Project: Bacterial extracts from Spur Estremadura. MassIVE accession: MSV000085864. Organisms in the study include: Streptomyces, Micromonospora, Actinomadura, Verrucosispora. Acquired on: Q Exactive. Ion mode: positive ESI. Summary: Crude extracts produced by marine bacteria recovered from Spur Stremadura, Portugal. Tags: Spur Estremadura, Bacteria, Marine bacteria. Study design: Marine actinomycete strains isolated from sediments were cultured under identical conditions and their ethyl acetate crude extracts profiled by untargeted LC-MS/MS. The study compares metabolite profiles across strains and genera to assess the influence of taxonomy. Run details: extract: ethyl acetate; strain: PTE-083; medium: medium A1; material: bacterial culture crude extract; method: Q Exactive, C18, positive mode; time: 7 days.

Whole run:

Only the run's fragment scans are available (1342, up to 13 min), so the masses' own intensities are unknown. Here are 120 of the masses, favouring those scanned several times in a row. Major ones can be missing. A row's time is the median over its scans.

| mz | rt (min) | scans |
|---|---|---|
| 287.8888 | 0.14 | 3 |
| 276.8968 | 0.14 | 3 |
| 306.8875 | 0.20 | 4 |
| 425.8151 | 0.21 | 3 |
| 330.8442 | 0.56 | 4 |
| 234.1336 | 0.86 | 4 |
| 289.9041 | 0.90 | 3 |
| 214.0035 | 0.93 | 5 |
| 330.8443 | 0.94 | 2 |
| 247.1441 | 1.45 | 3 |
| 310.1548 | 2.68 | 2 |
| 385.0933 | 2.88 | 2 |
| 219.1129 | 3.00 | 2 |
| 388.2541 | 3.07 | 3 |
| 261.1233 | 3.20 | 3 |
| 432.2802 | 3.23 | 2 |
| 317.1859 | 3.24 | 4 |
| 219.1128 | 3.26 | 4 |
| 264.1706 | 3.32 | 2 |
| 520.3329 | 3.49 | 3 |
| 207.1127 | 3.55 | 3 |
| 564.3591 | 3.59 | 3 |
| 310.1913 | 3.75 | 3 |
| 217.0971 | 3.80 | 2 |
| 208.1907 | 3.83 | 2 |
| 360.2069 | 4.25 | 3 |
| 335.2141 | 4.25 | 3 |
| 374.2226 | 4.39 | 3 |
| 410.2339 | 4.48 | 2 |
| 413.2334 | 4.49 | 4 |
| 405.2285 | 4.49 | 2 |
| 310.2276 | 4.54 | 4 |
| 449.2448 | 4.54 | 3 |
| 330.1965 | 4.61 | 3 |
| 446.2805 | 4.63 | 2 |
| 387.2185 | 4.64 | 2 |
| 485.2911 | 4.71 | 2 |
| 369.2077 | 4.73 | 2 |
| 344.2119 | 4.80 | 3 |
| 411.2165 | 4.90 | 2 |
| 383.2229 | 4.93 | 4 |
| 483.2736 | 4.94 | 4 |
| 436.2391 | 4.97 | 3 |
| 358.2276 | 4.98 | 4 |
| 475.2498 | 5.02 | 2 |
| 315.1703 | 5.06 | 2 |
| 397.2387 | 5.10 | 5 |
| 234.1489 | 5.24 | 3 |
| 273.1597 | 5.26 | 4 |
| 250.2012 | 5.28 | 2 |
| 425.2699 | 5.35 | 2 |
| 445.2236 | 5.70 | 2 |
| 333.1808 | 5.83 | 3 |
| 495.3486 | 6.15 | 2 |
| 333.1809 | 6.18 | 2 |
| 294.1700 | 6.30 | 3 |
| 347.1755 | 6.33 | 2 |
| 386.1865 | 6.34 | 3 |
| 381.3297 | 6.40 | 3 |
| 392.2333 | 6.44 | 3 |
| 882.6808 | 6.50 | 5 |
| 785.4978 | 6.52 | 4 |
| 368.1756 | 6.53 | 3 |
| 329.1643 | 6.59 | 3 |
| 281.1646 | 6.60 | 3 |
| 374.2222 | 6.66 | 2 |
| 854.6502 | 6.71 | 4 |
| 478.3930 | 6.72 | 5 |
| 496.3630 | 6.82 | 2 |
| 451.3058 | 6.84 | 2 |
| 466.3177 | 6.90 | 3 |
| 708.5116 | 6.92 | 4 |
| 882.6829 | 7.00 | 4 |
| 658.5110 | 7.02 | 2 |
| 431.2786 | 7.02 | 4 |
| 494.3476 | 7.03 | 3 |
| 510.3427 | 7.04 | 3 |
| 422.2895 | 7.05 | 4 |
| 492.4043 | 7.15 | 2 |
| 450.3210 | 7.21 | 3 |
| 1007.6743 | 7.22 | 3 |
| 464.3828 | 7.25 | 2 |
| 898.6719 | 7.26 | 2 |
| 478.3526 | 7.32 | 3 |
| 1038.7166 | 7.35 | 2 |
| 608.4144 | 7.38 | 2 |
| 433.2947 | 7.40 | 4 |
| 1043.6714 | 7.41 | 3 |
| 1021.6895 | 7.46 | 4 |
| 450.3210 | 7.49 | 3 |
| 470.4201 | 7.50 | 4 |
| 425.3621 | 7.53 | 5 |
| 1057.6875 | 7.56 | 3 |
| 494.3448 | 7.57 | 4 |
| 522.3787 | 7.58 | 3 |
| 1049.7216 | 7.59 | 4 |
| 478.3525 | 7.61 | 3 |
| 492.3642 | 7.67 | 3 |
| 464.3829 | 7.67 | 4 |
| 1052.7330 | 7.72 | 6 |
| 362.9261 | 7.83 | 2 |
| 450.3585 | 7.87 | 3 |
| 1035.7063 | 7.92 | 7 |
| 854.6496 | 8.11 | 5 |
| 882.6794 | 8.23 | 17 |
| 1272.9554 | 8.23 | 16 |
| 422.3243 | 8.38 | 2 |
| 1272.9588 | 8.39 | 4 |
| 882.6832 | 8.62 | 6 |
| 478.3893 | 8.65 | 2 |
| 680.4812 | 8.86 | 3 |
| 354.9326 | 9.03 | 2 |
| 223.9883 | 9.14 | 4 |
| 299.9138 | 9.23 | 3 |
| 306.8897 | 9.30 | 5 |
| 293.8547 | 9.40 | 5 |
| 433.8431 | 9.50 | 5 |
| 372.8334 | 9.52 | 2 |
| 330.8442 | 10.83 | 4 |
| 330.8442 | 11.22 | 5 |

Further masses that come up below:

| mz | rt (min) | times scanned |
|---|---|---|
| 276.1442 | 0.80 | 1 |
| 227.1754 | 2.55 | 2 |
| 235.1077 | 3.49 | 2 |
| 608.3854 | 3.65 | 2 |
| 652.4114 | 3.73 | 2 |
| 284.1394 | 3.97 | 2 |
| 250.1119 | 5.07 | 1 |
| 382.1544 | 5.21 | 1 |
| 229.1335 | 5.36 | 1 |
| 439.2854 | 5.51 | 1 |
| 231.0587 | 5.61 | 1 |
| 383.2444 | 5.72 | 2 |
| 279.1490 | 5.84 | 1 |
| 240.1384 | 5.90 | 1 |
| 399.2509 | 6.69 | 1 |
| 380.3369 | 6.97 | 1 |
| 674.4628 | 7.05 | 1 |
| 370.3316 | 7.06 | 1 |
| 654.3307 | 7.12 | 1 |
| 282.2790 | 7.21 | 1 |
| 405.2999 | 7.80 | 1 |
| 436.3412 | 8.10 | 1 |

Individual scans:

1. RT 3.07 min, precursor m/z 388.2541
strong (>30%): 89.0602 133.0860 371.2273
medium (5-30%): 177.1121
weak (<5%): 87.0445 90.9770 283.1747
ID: [M+NH4]+ of C16H34O9: Octaethylene glycol, OCCOCCOCCOCCOCCOCCOCCOCCO. Class: Organooxygen compounds.
Peak formulas, by exact mass:
89.0602 = C4H9O2+ from *CCOCCO
133.0860 = C6H13O3+ from *CCOCCOCCO
177.1121 = C8H17O4+ from *CCOCCOCCOCCO
371.2273 = C16H35O9+ (loss of NH3)
Chance of each structure for C16H34O9 [M+NH4]+:
Octaethylene glycol, OCCOCCOCCOCCOCCOCCOCCOCCO 91%
none of these 9%

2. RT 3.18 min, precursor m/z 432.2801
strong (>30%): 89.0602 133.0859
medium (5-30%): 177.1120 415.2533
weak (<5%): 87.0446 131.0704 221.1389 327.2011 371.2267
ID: [M+NH4]+ of C18H38O10, probably Nonaethylene glycol, OCCOCCOCCOCCOCCOCCOCCOCCOCCO. Class: Organooxygen compounds.
Peak formulas, by exact mass:
87.0446 = C4H7O2+
89.0602 = C4H9O2+ from *CCOCCO
133.0859 = C6H13O3+ from *CCOCCOCCO
177.1120 = C8H17O4+ from *CCOCCOCCOCCO
415.2533 = C18H39O10+ (loss of NH3)
Chance of each structure for C18H38O10 [M+NH4]+:
Nonaethylene glycol, OCCOCCOCCOCCOCCOCCOCCOCCOCCO 88%
none of these 12%

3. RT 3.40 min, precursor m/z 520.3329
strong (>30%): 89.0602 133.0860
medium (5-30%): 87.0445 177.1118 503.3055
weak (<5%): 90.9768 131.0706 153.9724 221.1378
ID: [M+NH4]+, C22H46O12, OCCOCCOCCOCCOCCOCCOCCOCCOCCOCCOCCO, undecaethylene glycol [level 2]. Compound class: Organic oxygen compounds / Organooxygen compounds.
Peak formulas, by exact mass:
87.0445 = C4H7O2+
89.0602 = C4H9O2+ from *CCOCCO
131.0706 = C6H11O3+
133.0860 = C6H13O3+ from *CCOCCOCCO
177.1118 = C8H17O4+ from *CCOCCOCCOCCO
221.1378 = C10H21O5+ from *CCOCCOCCOCCOCCO
503.3055 = C22H47O12+ (loss of NH3)

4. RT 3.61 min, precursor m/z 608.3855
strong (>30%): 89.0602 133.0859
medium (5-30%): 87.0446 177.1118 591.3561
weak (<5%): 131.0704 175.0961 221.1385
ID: Formula C26H54O14, ion [M+NH4]+. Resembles HO-PEG13-OH (OCCOCCOCCOCCOCCOCCOCCOCCOCCOCCOCCOCCOCCO) but not peak for peak; possibly an isomer.
Peak formulas, by exact mass:
87.0446 = C4H7O2+
89.0602 = C4H9O2+
133.0859 = C6H13O3+
177.1118 = C8H17O4+
221.1385 = C10H21O5+

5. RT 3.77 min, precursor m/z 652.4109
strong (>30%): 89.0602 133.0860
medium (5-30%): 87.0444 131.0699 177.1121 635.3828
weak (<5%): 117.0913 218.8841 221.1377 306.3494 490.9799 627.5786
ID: Tentative: HO-PEG14-OH (C28H58O15, [M+NH4]+), OCCOCCOCCOCCOCCOCCOCCOCCOCCOCCOCCOCCOCCOCCO, or a close isomer.
Peak formulas, by exact mass:
87.0444 = C4H7O2+
89.0602 = C4H9O2+
117.0913 = C6H13O2+
131.0699 = C6H11O3+
133.0860 = C6H13O3+
177.1121 = C8H17O4+
221.1377 = C10H21O5+

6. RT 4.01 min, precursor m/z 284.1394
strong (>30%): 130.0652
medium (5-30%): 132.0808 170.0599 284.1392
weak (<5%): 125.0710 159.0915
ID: C16H17N3O2, seen as [M+H]+. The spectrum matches cyclo(L-Trp-L-Pro), O=C1NC(Cc2c[nH]c3ccccc23)C(=O)N2CCCC12 (MSI level 2). Class: Organic acids and derivatives / Carboxylic acids and derivatives.
Peak formulas, by exact mass:
125.0710 = C6H9N2O+ (loss of C10H9NO)
130.0652 = C9H8N+ indolylmethyl (quinolinium)
132.0808 = C9H10N+ from *Cc1c[nH]c2ccccc12
159.0915 = C10H11N2+ tryptophan immonium
170.0599 = C11H8NO+ (loss of C5H10N2O)
284.1392 = C16H18N3O2+ precursor

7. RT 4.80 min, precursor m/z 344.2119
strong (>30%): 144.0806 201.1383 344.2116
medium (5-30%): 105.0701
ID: Tentatively Cc1c(C)[n+](CCc2c[nH]c3ccccc23)cn1CCc1ccccc1 (C23H26N3, [M]+). Class: Indoles and derivatives.
Peak formulas, by exact mass:
105.0701 = C8H9+
144.0806 = C10H10N+
201.1383 = C13H17N2+ (loss of C10H9N)
344.2116 = C23H26N3+ precursor
Chance of each structure for C23H26N3 [M]+:
Cc1c(C)[n+](CCc2c[nH]c3ccccc23)cn1CCc1ccccc1 56%
none of these 44%

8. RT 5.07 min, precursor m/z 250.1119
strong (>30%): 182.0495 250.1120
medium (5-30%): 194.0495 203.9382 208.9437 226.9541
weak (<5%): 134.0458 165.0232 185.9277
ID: Tentatively N-(3-methylbut-2-enyl)-2-methylsulfanyl-7H-purin-6-amine, CSc1nc(NCC=C(C)C)c2[nH]cnc2n1 (C11H15N5S, [M+H]+).
Peak formulas, by exact mass:
182.0495 = C6H8N5S+ (loss of C5H8)
194.0495 = C7H8N5S+ (loss of C4H8)
250.1120 = C11H16N5S+ precursor
Chance of each structure for C11H15N5S [M+H]+:
N-(3-methylbut-2-enyl)-2-methylsulfanyl-7H-purin-6-amine, CSc1nc(NCC=C(C)C)c2[nH]cnc2n1 58%
none of these 42%

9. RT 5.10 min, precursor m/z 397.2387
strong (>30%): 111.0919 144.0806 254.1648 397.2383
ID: [M]+ of C26H29N4, probably Cc1c(C)[n+](CCc2c[nH]c3ccccc23)c(C)n1CCc1c[nH]c2ccccc12. Class: Indoles and derivatives.
Peak formulas, by exact mass:
111.0919 = C6H11N2+
144.0806 = C10H10N+ from *CCc1c[nH]c2ccccc12
254.1648 = C16H20N3+ (loss of C10H9N)
397.2383 = C26H29N4+ precursor
Chance of each structure for C26H29N4 [M]+:
Cc1c(C)[n+](CCc2c[nH]c3ccccc23)c(C)n1CCc1c[nH]c2ccccc12 77%
none of these 23%

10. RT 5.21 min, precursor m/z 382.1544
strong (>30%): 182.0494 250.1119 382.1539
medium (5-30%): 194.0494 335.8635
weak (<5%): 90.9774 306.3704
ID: [M+H]+ of C16H23N5O4S, probably CSc1nc(NCC=C(C)C)c2ncn(C3OC(CO)C(O)C3O)c2n1. Class: Purine nucleosides.
Peak formulas, by exact mass:
182.0494 = C6H8N5S+
194.0494 = C7H8N5S+ (loss of C9H16O4)
250.1119 = C11H16N5S+ from *n1cnc2c(NCC=C(C)C)nc(SC)nc21
382.1539 = C16H24N5O4S+ precursor
Chance of each structure for C16H23N5O4S [M+H]+:
CSc1nc(NCC=C(C)C)c2ncn(C3OC(CO)C(O)C3O)c2n1 77%
none of these 23%

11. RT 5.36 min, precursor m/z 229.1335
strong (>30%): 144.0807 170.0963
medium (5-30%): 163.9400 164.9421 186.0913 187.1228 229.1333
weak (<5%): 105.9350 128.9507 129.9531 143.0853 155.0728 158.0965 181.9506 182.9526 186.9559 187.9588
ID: [M+H]+ of C14H16N2O; a weak lead is CC(=O)N1CCc2c([nH]c3ccccc23)C1C or something close to it.
Peak formulas, by exact mass:
144.0807 = C10H10N+ (loss of C4H7NO)
170.0963 = C12H12N+ (loss of C2H5NO)
186.0913 = C12H12NO+ (loss of C2H5N)
187.1228 = C12H15N2+ (loss of C2H2O)
229.1333 = C14H17N2O+ precursor
Chance of each structure for C14H16N2O [M+H]+:
CC(=O)N1CCc2c([nH]c3ccccc23)C1C 15%
none of these 85%

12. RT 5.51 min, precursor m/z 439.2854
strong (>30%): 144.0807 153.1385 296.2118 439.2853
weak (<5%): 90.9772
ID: Tentatively CCC1CN2CCc3c([nH]c4ccccc34)C2CC1CC1Cc2[nH]c3ccccc3c2CN1 (C29H34N4, [M+H]+).
Peak formulas, by exact mass:
144.0807 = C10H10N+
153.1385 = C9H17N2+
296.2118 = C19H26N3+ (loss of C10H9N)
439.2853 = C29H35N4+ precursor
Chance of each structure for C29H34N4 [M+H]+:
CCC1CN2CCc3c([nH]c4ccccc34)C2CC1CC1Cc2[nH]c3ccccc3c2CN1 52%
Ochrolifuanine A, CCC1CN2CCc3c([nH]c4ccccc34)C2CC1CC1NCCc2c1[nH]c1ccccc21 6%
none of these 42%

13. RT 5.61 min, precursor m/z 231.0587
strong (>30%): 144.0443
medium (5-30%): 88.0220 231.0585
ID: Tentatively 3-(4,5-dihydro-1,3-thiazole-2-carbonyl)-1H-indole, O=C(C1=NCCS1)c1c[nH]c2ccccc12 (C12H10N2OS, [M+H]+). Class: Indoles and derivatives.
Peak formulas, by exact mass:
88.0220 = C3H6NS+ (loss of C9H5NO)
144.0443 = C9H6NO+ (loss of C3H5NS)
231.0585 = C12H11N2OS+ precursor
Chance of each structure for C12H10N2OS [M+H]+:
3-(4,5-dihydro-1,3-thiazole-2-carbonyl)-1H-indole, O=C(C1=NCCS1)c1c[nH]c2ccccc12 56%
none of these 44%

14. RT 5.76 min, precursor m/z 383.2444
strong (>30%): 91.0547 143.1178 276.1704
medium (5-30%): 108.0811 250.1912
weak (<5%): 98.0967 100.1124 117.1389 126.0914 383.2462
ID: [M+H]+ of C22H30N4O2, probably 1-benzyl-3-[6-(benzylcarbamoylamino)hexyl]urea, O=C(NCCCCCCNC(=O)NCc1ccccc1)NCc1ccccc1. Class: Benzene and substituted derivatives.
Peak formulas, by exact mass:
91.0547 = C7H7+ benzyl/tropylium
108.0811 = C7H10N+ from *NCc1ccccc1
126.0914 = C7H12NO+
143.1178 = C7H15N2O+
250.1912 = C14H24N3O+ from *NCCCCCCNC(=O)NCc1ccccc1
276.1704 = C15H22N3O2+ from *C(=O)NCCCCCCNC(=O)NCc1ccccc1
383.2462 = C22H31N4O2+ precursor
Chance of each structure for C22H30N4O2 [M+H]+:
1-benzyl-3-[6-(benzylcarbamoylamino)hexyl]urea, O=C(NCCCCCCNC(=O)NCc1ccccc1)NCc1ccccc1 74%
none of these 26%

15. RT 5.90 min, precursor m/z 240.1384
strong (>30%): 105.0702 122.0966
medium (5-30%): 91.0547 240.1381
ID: [M+H]+ of C16H17NO, probably 2-phenyl-N-(2-phenylethyl)acetamide, O=C(Cc1ccccc1)NCCc1ccccc1. Class: Benzene and substituted derivatives.
Peak formulas, by exact mass:
91.0547 = C7H7+ benzyl/tropylium
105.0702 = C8H9+ from *CCc1ccccc1
122.0966 = C8H12N+ from *NCCc1ccccc1
240.1381 = C16H18NO+ precursor
Chance of each structure for C16H17NO [M+H]+:
2-phenyl-N-(2-phenylethyl)acetamide, O=C(Cc1ccccc1)NCCc1ccccc1 72%
none of these 28%

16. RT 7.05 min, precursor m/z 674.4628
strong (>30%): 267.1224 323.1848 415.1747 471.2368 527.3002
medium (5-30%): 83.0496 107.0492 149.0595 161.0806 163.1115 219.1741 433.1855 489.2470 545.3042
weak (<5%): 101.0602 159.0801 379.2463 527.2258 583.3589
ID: [M+NH4]+ of C39H60O8, probably CC(C)(C)c1cc(CCC(=O)OCC(CO)(CO)COC(=O)CCc2cc(C(C)(C)C)c(O)c(C(C)(C)C)c2)cc(C(C)(C)C)c1O. Class: Benzene and substituted derivatives.
Peak formulas, by exact mass:
83.0496 = C5H7O+
101.0602 = C5H9O2+
107.0492 = C7H7O+ hydroxybenzyl
149.0595 = C9H9O2+
161.0806 = C7H13O4+
163.1115 = C11H15O+
219.1741 = C15H23O+ from *Cc1cc(C(C)(C)C)c(O)c(C(C)(C)C)c1
267.1224 = C14H19O5+
323.1848 = C18H27O5+
433.1855 = C23H29O8+
489.2470 = C27H37O8+ (loss of C12H27N)
Chance of each structure for C39H60O8 [M+NH4]+:
CC(C)(C)c1cc(CCC(=O)OCC(CO)(CO)COC(=O)CCc2cc(C(C)(C)C)c(O)c(C(C)(C)C)c2)cc(C(C)(C)C)c1O 77%
none of these 23%

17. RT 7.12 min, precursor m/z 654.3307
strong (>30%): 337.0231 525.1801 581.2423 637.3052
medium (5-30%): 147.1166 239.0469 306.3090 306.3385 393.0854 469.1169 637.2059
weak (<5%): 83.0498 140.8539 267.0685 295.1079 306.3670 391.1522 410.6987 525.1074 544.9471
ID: Tentatively CC(C)(C)c1ccc(OP2(=O)OCC3(CO2)COP(=O)(Oc2ccc(C(C)(C)C)cc2C(C)(C)C)OC3)c(C(C)(C)C)c1 (C33H50O8P2, [M+NH4]+). Class: Organic phosphoric acids and derivatives.
Peak formulas, by exact mass:
83.0498 = C5H7O+
147.1166 = C11H15+
239.0469 = C11H12O4P+
337.0231 = C11H15O8P2+
393.0854 = C15H23O8P2+
469.1169 = C21H27O8P2+ (loss of C12H27N)
525.1801 = C25H35O8P2+ (loss of C8H19N)
581.2423 = C29H43O8P2+ (loss of C4H11N)
637.3052 = C33H51O8P2+ (loss of NH3)
Chance of each structure for C33H50O8P2 [M+NH4]+:
CC(C)(C)c1ccc(OP2(=O)OCC3(CO2)COP(=O)(Oc2ccc(C(C)(C)C)cc2C(C)(C)C)OC3)c(C(C)(C)C)c1 66%
none of these 34%

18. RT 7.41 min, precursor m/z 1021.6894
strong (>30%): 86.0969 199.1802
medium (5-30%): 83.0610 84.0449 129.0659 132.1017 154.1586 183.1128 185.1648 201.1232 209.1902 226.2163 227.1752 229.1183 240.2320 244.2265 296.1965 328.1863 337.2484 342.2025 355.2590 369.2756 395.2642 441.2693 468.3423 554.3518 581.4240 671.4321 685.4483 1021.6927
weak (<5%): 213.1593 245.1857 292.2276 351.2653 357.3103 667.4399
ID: [M+H]+ of C52H92N8O12; a weak lead is CCCCCCCCCCCC1CC(=O)NC(CCC(N)=O)C(=O)NC(CC(C)C)C(=O)NC(CC(C)C)C(=O)NC(C(C)C)C(=O)NC(CC(=O)O)C(=O)NC(CC(C)C)C(=O)NC(CC(C)C)C(=O)O1 or something close to it. Class: Peptidomimetics.
Peak formulas, by exact mass:
83.0610 = C4H7N2+
84.0449 = C4H6NO+
86.0969 = C5H12N+
129.0659 = C5H9N2O2+
132.1017 = C6H14NO2+
154.1586 = C10H20N+
183.1128 = C9H15N2O2+
185.1648 = C10H21N2O+
199.1802 = C11H23N2O+
201.1232 = C9H17N2O3+
209.1902 = C14H25O+
213.1593 = C11H21N2O2+
226.2163 = C14H28NO+
227.1752 = C12H23N2O2+
229.1183 = C10H17N2O4+
240.2320 = C15H30NO+
244.2265 = C14H30NO2+
245.1857 = C12H25N2O3+
292.2276 = C18H30NO2+
296.1965 = C15H26N3O3+
328.1863 = C15H26N3O5+
337.2484 = C19H33N2O3+
351.2653 = C20H35N2O3+
355.2590 = C19H35N2O4+
1021.6927 = C52H93N8O12+ precursor

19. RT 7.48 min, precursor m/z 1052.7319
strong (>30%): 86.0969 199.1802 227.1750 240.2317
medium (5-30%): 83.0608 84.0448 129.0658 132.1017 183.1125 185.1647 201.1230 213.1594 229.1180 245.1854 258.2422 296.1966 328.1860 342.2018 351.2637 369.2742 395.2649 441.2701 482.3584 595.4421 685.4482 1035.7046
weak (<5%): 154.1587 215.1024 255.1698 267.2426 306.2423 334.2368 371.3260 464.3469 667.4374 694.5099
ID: [M+NH4]+ of C53H94N8O12; a weak lead is Halobacillin, CCCCCCCCCCCCC1CC(=O)NC(CCC(N)=O)C(=O)NC(CC(C)C)C(=O)NC(CC(C)C)C(=O)NC(C(C)C)C(=O)NC(CC(=O)O)C(=O)NC(CC(C)C)C(=O)NC(C(C)CC)C(=O)O1 or something close to it. Class: Peptidomimetics.
Peak formulas, by exact mass:
83.0608 = C4H7N2+
84.0448 = C4H6NO+
86.0969 = C5H12N+
129.0658 = C5H9N2O2+
132.1017 = C6H14NO2+
154.1587 = C10H20N+
183.1125 = C9H15N2O2+
185.1647 = C10H21N2O+
199.1802 = C11H23N2O+
201.1230 = C9H17N2O3+
213.1594 = C11H21N2O2+
215.1024 = C9H15N2O4+
227.1750 = C12H23N2O2+
229.1180 = C10H17N2O4+
240.2317 = C15H30NO+
245.1854 = C12H25N2O3+
258.2422 = C15H32NO2+
296.1966 = C15H26N3O3+
306.2423 = C19H32NO2+
342.2018 = C16H28N3O5+
1035.7046 = C53H95N8O12+ (loss of NH3)

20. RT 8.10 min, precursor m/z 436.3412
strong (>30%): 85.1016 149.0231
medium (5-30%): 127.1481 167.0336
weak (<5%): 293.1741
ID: Likely Diisononyl phthalate, CC(C)CCCCCCOC(=O)c1ccccc1C(=O)OCCCCCCC(C)C or a close isomer (C26H42O4, [M+NH4]+). Class: Benzene and substituted derivatives.
Peak formulas, by exact mass:
85.1016 = C6H13+
127.1481 = C9H19+
149.0231 = C8H5O3+
167.0336 = C8H7O4+
293.1741 = C17H25O4+ (loss of C9H21N)

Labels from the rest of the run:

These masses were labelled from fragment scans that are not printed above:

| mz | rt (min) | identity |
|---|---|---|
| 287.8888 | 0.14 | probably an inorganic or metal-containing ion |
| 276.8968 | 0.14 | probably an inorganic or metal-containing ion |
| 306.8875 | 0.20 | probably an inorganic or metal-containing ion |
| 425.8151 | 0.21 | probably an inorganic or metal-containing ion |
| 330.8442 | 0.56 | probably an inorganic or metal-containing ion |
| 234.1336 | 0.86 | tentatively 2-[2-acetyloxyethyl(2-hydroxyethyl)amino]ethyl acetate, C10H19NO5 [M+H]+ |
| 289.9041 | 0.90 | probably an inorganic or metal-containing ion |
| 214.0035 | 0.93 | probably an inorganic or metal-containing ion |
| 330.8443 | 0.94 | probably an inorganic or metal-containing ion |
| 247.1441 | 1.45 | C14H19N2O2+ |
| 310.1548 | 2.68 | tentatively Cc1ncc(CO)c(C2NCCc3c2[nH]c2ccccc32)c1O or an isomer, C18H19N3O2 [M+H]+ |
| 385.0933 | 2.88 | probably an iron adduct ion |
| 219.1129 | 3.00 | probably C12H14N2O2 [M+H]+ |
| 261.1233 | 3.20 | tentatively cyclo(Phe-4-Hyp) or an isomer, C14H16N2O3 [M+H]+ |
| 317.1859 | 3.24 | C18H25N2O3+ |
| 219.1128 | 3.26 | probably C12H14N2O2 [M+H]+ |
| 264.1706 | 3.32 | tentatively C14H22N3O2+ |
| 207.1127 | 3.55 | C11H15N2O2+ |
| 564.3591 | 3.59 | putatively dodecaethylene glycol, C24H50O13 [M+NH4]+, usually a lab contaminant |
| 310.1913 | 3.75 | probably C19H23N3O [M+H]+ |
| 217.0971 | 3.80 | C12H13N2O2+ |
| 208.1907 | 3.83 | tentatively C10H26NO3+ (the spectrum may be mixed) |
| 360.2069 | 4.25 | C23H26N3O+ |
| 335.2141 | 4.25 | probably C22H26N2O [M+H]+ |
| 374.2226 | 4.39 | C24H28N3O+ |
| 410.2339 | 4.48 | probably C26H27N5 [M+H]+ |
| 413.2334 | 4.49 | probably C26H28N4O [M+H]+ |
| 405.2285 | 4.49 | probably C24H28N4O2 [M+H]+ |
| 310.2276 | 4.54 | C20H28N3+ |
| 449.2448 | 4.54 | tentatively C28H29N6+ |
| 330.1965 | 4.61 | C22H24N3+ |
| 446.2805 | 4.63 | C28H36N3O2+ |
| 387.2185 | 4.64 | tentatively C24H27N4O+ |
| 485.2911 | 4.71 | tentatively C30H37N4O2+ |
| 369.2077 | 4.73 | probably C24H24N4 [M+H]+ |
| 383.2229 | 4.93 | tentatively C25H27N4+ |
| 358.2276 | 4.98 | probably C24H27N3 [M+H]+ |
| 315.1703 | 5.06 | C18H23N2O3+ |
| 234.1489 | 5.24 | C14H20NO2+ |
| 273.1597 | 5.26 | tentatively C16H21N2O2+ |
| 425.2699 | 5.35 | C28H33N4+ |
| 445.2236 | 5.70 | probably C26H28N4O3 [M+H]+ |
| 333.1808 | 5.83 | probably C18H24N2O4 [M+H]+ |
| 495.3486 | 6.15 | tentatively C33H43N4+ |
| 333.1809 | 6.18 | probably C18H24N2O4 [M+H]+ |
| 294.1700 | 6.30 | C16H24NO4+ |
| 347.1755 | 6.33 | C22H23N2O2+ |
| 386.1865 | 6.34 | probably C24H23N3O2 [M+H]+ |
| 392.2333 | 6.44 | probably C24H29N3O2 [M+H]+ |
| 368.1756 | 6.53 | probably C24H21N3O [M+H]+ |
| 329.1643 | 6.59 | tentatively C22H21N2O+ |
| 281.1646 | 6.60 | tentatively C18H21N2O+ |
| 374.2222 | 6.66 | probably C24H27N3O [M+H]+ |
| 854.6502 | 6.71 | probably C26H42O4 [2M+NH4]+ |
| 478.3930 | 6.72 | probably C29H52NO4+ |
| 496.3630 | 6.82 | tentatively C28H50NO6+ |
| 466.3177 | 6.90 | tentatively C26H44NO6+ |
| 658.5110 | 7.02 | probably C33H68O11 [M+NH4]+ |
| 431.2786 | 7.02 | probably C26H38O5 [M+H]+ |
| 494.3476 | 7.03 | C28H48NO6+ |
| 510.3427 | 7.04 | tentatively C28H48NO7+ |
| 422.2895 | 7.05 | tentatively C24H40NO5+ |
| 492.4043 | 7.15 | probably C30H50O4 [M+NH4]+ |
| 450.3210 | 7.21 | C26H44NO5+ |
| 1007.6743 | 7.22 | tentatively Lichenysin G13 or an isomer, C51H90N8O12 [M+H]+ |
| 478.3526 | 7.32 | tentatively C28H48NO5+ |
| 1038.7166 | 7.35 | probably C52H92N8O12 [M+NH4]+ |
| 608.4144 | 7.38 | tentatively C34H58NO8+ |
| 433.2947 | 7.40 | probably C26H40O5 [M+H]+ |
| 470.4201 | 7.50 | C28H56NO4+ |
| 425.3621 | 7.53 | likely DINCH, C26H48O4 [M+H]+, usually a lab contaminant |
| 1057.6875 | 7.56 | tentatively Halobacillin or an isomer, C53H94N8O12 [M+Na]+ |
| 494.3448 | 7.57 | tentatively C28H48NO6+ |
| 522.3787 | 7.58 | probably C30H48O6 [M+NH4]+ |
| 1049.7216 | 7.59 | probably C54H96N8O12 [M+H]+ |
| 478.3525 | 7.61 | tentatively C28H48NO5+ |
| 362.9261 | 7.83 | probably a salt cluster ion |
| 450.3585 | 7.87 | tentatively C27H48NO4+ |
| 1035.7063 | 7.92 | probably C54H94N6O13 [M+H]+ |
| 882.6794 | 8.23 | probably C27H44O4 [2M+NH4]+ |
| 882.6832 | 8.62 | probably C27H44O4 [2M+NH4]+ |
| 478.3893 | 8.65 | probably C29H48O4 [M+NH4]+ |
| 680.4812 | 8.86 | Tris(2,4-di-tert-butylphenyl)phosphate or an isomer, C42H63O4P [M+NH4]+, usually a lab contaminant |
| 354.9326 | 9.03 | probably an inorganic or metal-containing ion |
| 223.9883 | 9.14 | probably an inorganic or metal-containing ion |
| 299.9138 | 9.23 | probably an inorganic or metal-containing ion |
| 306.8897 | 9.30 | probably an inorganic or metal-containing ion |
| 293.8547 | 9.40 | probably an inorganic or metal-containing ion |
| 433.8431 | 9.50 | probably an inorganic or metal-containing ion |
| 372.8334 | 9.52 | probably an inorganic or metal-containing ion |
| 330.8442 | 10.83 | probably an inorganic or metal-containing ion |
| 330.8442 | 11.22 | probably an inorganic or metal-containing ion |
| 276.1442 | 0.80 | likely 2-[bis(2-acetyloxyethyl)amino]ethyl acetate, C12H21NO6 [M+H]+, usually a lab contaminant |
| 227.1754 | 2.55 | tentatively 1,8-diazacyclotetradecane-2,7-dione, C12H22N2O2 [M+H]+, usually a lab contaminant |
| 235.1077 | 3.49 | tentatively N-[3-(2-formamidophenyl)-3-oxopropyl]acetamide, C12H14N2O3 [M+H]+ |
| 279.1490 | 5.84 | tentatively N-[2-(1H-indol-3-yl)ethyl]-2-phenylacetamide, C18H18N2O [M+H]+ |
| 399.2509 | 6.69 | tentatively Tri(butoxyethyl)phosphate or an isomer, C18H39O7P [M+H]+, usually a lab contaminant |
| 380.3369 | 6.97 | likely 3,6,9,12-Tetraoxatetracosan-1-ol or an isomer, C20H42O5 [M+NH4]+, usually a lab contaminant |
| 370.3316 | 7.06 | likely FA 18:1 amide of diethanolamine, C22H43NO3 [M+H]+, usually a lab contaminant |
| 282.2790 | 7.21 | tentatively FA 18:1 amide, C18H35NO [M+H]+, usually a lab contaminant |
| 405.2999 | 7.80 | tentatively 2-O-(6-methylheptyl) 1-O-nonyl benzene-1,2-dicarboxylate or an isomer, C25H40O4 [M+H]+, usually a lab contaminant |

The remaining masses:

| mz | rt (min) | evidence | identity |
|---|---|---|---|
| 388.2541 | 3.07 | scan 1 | Octaethylene glycol, C16H34O9 [M+NH4]+, usually a lab contaminant |
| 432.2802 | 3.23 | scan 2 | likely Nonaethylene glycol, C18H38O10 [M+NH4]+, usually a lab contaminant |
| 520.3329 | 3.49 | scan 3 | putatively undecaethylene glycol, C22H46O12 [M+NH4]+, usually a lab contaminant |
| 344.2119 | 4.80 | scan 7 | tentatively Cc1c(C)[n+](CCc2c[nH]c3ccccc23)cn1CCc1ccccc1, C23H26N3 [M]+ |
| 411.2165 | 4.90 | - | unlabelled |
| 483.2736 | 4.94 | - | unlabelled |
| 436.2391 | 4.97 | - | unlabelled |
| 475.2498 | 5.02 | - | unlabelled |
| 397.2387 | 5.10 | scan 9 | likely Cc1c(C)[n+](CCc2c[nH]c3ccccc23)c(C)n1CCc1c[nH]c2ccccc12, C26H29N4 [M]+ |
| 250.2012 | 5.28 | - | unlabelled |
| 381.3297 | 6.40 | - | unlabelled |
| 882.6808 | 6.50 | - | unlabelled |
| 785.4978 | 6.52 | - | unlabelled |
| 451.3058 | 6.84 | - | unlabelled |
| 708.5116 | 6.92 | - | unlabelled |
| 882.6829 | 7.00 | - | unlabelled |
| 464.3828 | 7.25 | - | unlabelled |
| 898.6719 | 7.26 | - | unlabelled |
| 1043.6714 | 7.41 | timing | probably [M+Na]+ of the molecule that gives 1021.6895 (C52H92N8O12) |
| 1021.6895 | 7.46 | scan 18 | tentatively CCCCCCCCCCCC1CC(=O)NC(CCC(N)=O)C(=O)NC(CC(C)C)C(=O)NC(CC(C)C)C(=O)NC(C(C)C)C(=O)NC(CC(=O)O)C(=O)NC(CC(C)C)C(=O)NC(CC(C)C)C(=O)O1 or an isomer, C52H92N8O12 [M+H]+ |
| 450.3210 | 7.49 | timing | probably [M+NH4]+ of the molecule that gives 433.2947 (C26H40O5) |
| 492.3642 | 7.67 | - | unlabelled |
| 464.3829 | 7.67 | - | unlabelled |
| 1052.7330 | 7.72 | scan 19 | tentatively Halobacillin or an isomer, C53H94N8O12 [M+NH4]+ |
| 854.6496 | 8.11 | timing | probably [2M+NH4]+ of the molecule that gives 436.3412 (likely Diisononyl phthalate or an isomer), usually a lab contaminant |
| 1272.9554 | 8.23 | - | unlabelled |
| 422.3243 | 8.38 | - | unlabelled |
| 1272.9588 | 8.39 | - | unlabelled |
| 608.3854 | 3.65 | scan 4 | tentatively HO-PEG13-OH or an isomer, C26H54O14 [M+NH4]+, usually a lab contaminant |
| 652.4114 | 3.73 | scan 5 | tentatively HO-PEG14-OH or an isomer, C28H58O15 [M+NH4]+, usually a lab contaminant |
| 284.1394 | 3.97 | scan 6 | putatively cyclo(L-Trp-L-Pro), C16H17N3O2 [M+H]+ |
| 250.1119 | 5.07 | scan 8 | tentatively N-(3-methylbut-2-enyl)-2-methylsulfanyl-7H-purin-6-amine, C11H15N5S [M+H]+ |
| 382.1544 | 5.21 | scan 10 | likely CSc1nc(NCC=C(C)C)c2ncn(C3OC(CO)C(O)C3O)c2n1, C16H23N5O4S [M+H]+ |
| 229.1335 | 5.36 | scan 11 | tentatively CC(=O)N1CCc2c([nH]c3ccccc23)C1C or an isomer, C14H16N2O [M+H]+ |
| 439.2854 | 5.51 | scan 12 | tentatively CCC1CN2CCc3c([nH]c4ccccc34)C2CC1CC1Cc2[nH]c3ccccc3c2CN1, C29H34N4 [M+H]+ |
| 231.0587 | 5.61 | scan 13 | tentatively 3-(4,5-dihydro-1,3-thiazole-2-carbonyl)-1H-indole, C12H10N2OS [M+H]+ |
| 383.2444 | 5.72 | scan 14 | likely 1-benzyl-3-[6-(benzylcarbamoylamino)hexyl]urea, C22H30N4O2 [M+H]+, usually a lab contaminant |
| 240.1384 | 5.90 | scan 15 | likely 2-phenyl-N-(2-phenylethyl)acetamide, C16H17NO [M+H]+ |
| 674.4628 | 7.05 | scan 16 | likely CC(C)(C)c1cc(CCC(=O)OCC(CO)(CO)COC(=O)CCc2cc(C(C)(C)C)c(O)c(C(C)(C)C)c2)cc(C(C)(C)C)c1O, C39H60O8 [M+NH4]+, usually a lab contaminant |
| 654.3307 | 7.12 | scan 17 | tentatively CC(C)(C)c1ccc(OP2(=O)OCC3(CO2)COP(=O)(Oc2ccc(C(C)(C)C)cc2C(C)(C)C)OC3)c(C(C)(C)C)c1, C33H50O8P2 [M+NH4]+, usually a lab contaminant |
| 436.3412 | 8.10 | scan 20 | likely Diisononyl phthalate or an isomer, C26H42O4 [M+NH4]+, usually a lab contaminant |

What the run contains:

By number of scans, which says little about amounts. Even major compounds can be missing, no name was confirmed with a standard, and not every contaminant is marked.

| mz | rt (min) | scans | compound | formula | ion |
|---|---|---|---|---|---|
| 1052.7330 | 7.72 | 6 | tentatively Halobacillin or an isomer | C53H94N8O12 | [M+NH4]+ |
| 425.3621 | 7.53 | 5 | likely DINCH, usually a lab contaminant | C26H48O4 | [M+H]+ |
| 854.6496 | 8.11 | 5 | likely Diisononyl phthalate or an isomer, usually a lab contaminant | C26H42O4 | probably [2M+NH4]+ |
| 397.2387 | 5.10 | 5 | likely Cc1c(C)[n+](CCc2c[nH]c3ccccc23)c(C)n1CCc1c[nH]c2ccccc12 | C26H29N4 | [M]+ |
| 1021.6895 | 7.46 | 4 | tentatively CCCCCCCCCCCC1CC(=O)NC(CCC(N)=O)C(=O)NC(CC(C)C)C(=O)NC(CC(C)C)C(=O)NC(C(C)C)C(=O)NC(CC(=O)O)C(=O)NC(CC(C)C)C(=O)NC(CC(C)C)C(=O)O1 or an isomer | C52H92N8O12 | [M+H]+ |
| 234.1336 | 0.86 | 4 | tentatively 2-[2-acetyloxyethyl(2-hydroxyethyl)amino]ethyl acetate | C10H19NO5 | [M+H]+ |
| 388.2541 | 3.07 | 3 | Octaethylene glycol, usually a lab contaminant | C16H34O9 | [M+NH4]+ |
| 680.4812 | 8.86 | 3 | Tris(2,4-di-tert-butylphenyl)phosphate or an isomer, usually a lab contaminant | C42H63O4P | [M+NH4]+ |
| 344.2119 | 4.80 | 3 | tentatively Cc1c(C)[n+](CCc2c[nH]c3ccccc23)cn1CCc1ccccc1 | C23H26N3 | [M]+ |
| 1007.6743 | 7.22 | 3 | tentatively Lichenysin G13 or an isomer | C51H90N8O12 | [M+H]+ |
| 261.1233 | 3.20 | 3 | tentatively cyclo(Phe-4-Hyp) or an isomer | C14H16N2O3 | [M+H]+ |
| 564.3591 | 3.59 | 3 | putatively dodecaethylene glycol, usually a lab contaminant | C24H50O13 | [M+NH4]+ |
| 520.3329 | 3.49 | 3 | putatively undecaethylene glycol, usually a lab contaminant | C22H46O12 | [M+NH4]+ |
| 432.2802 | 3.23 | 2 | likely Nonaethylene glycol, usually a lab contaminant | C18H38O10 | [M+NH4]+ |
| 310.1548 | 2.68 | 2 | tentatively Cc1ncc(CO)c(C2NCCc3c2[nH]c2ccccc32)c1O or an isomer | C18H19N3O2 | [M+H]+ |
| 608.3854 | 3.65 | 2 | tentatively HO-PEG13-OH or an isomer, usually a lab contaminant | C26H54O14 | [M+NH4]+ |
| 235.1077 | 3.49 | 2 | tentatively N-[3-(2-formamidophenyl)-3-oxopropyl]acetamide | C12H14N2O3 | [M+H]+ |
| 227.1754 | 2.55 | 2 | tentatively 1,8-diazacyclotetradecane-2,7-dione, usually a lab contaminant | C12H22N2O2 | [M+H]+ |
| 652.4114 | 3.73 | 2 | tentatively HO-PEG14-OH or an isomer, usually a lab contaminant | C28H58O15 | [M+NH4]+ |
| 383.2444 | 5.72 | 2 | likely 1-benzyl-3-[6-(benzylcarbamoylamino)hexyl]urea, usually a lab contaminant | C22H30N4O2 | [M+H]+ |
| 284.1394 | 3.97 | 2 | putatively cyclo(L-Trp-L-Pro) | C16H17N3O2 | [M+H]+ |
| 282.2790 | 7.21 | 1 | tentatively FA 18:1 amide, usually a lab contaminant | C18H35NO | [M+H]+ |
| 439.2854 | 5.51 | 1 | tentatively CCC1CN2CCc3c([nH]c4ccccc34)C2CC1CC1Cc2[nH]c3ccccc3c2CN1 | C29H34N4 | [M+H]+ |
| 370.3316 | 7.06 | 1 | likely FA 18:1 amide of diethanolamine, usually a lab contaminant | C22H43NO3 | [M+H]+ |
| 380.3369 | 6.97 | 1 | likely 3,6,9,12-Tetraoxatetracosan-1-ol or an isomer, usually a lab contaminant | C20H42O5 | [M+NH4]+ |
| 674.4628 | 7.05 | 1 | likely CC(C)(C)c1cc(CCC(=O)OCC(CO)(CO)COC(=O)CCc2cc(C(C)(C)C)c(O)c(C(C)(C)C)c2)cc(C(C)(C)C)c1O, usually a lab contaminant | C39H60O8 | [M+NH4]+ |
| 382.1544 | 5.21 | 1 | likely CSc1nc(NCC=C(C)C)c2ncn(C3OC(CO)C(O)C3O)c2n1 | C16H23N5O4S | [M+H]+ |
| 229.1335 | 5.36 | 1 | tentatively CC(=O)N1CCc2c([nH]c3ccccc23)C1C or an isomer | C14H16N2O | [M+H]+ |
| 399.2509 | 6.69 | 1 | tentatively Tri(butoxyethyl)phosphate or an isomer, usually a lab contaminant | C18H39O7P | [M+H]+ |
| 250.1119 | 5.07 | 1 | tentatively N-(3-methylbut-2-enyl)-2-methylsulfanyl-7H-purin-6-amine | C11H15N5S | [M+H]+ |
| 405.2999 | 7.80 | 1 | tentatively 2-O-(6-methylheptyl) 1-O-nonyl benzene-1,2-dicarboxylate or an isomer, usually a lab contaminant | C25H40O4 | [M+H]+ |
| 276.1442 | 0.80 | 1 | likely 2-[bis(2-acetyloxyethyl)amino]ethyl acetate, usually a lab contaminant | C12H21NO6 | [M+H]+ |
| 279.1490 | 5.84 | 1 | tentatively N-[2-(1H-indol-3-yl)ethyl]-2-phenylacetamide | C18H18N2O | [M+H]+ |
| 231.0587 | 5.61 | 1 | tentatively 3-(4,5-dihydro-1,3-thiazole-2-carbonyl)-1H-indole | C12H10N2OS | [M+H]+ |
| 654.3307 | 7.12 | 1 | tentatively CC(C)(C)c1ccc(OP2(=O)OCC3(CO2)COP(=O)(Oc2ccc(C(C)(C)C)cc2C(C)(C)C)OC3)c(C(C)(C)C)c1, usually a lab contaminant | C33H50O8P2 | [M+NH4]+ |
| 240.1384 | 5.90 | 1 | likely 2-phenyl-N-(2-phenylethyl)acetamide | C16H17NO | [M+H]+ |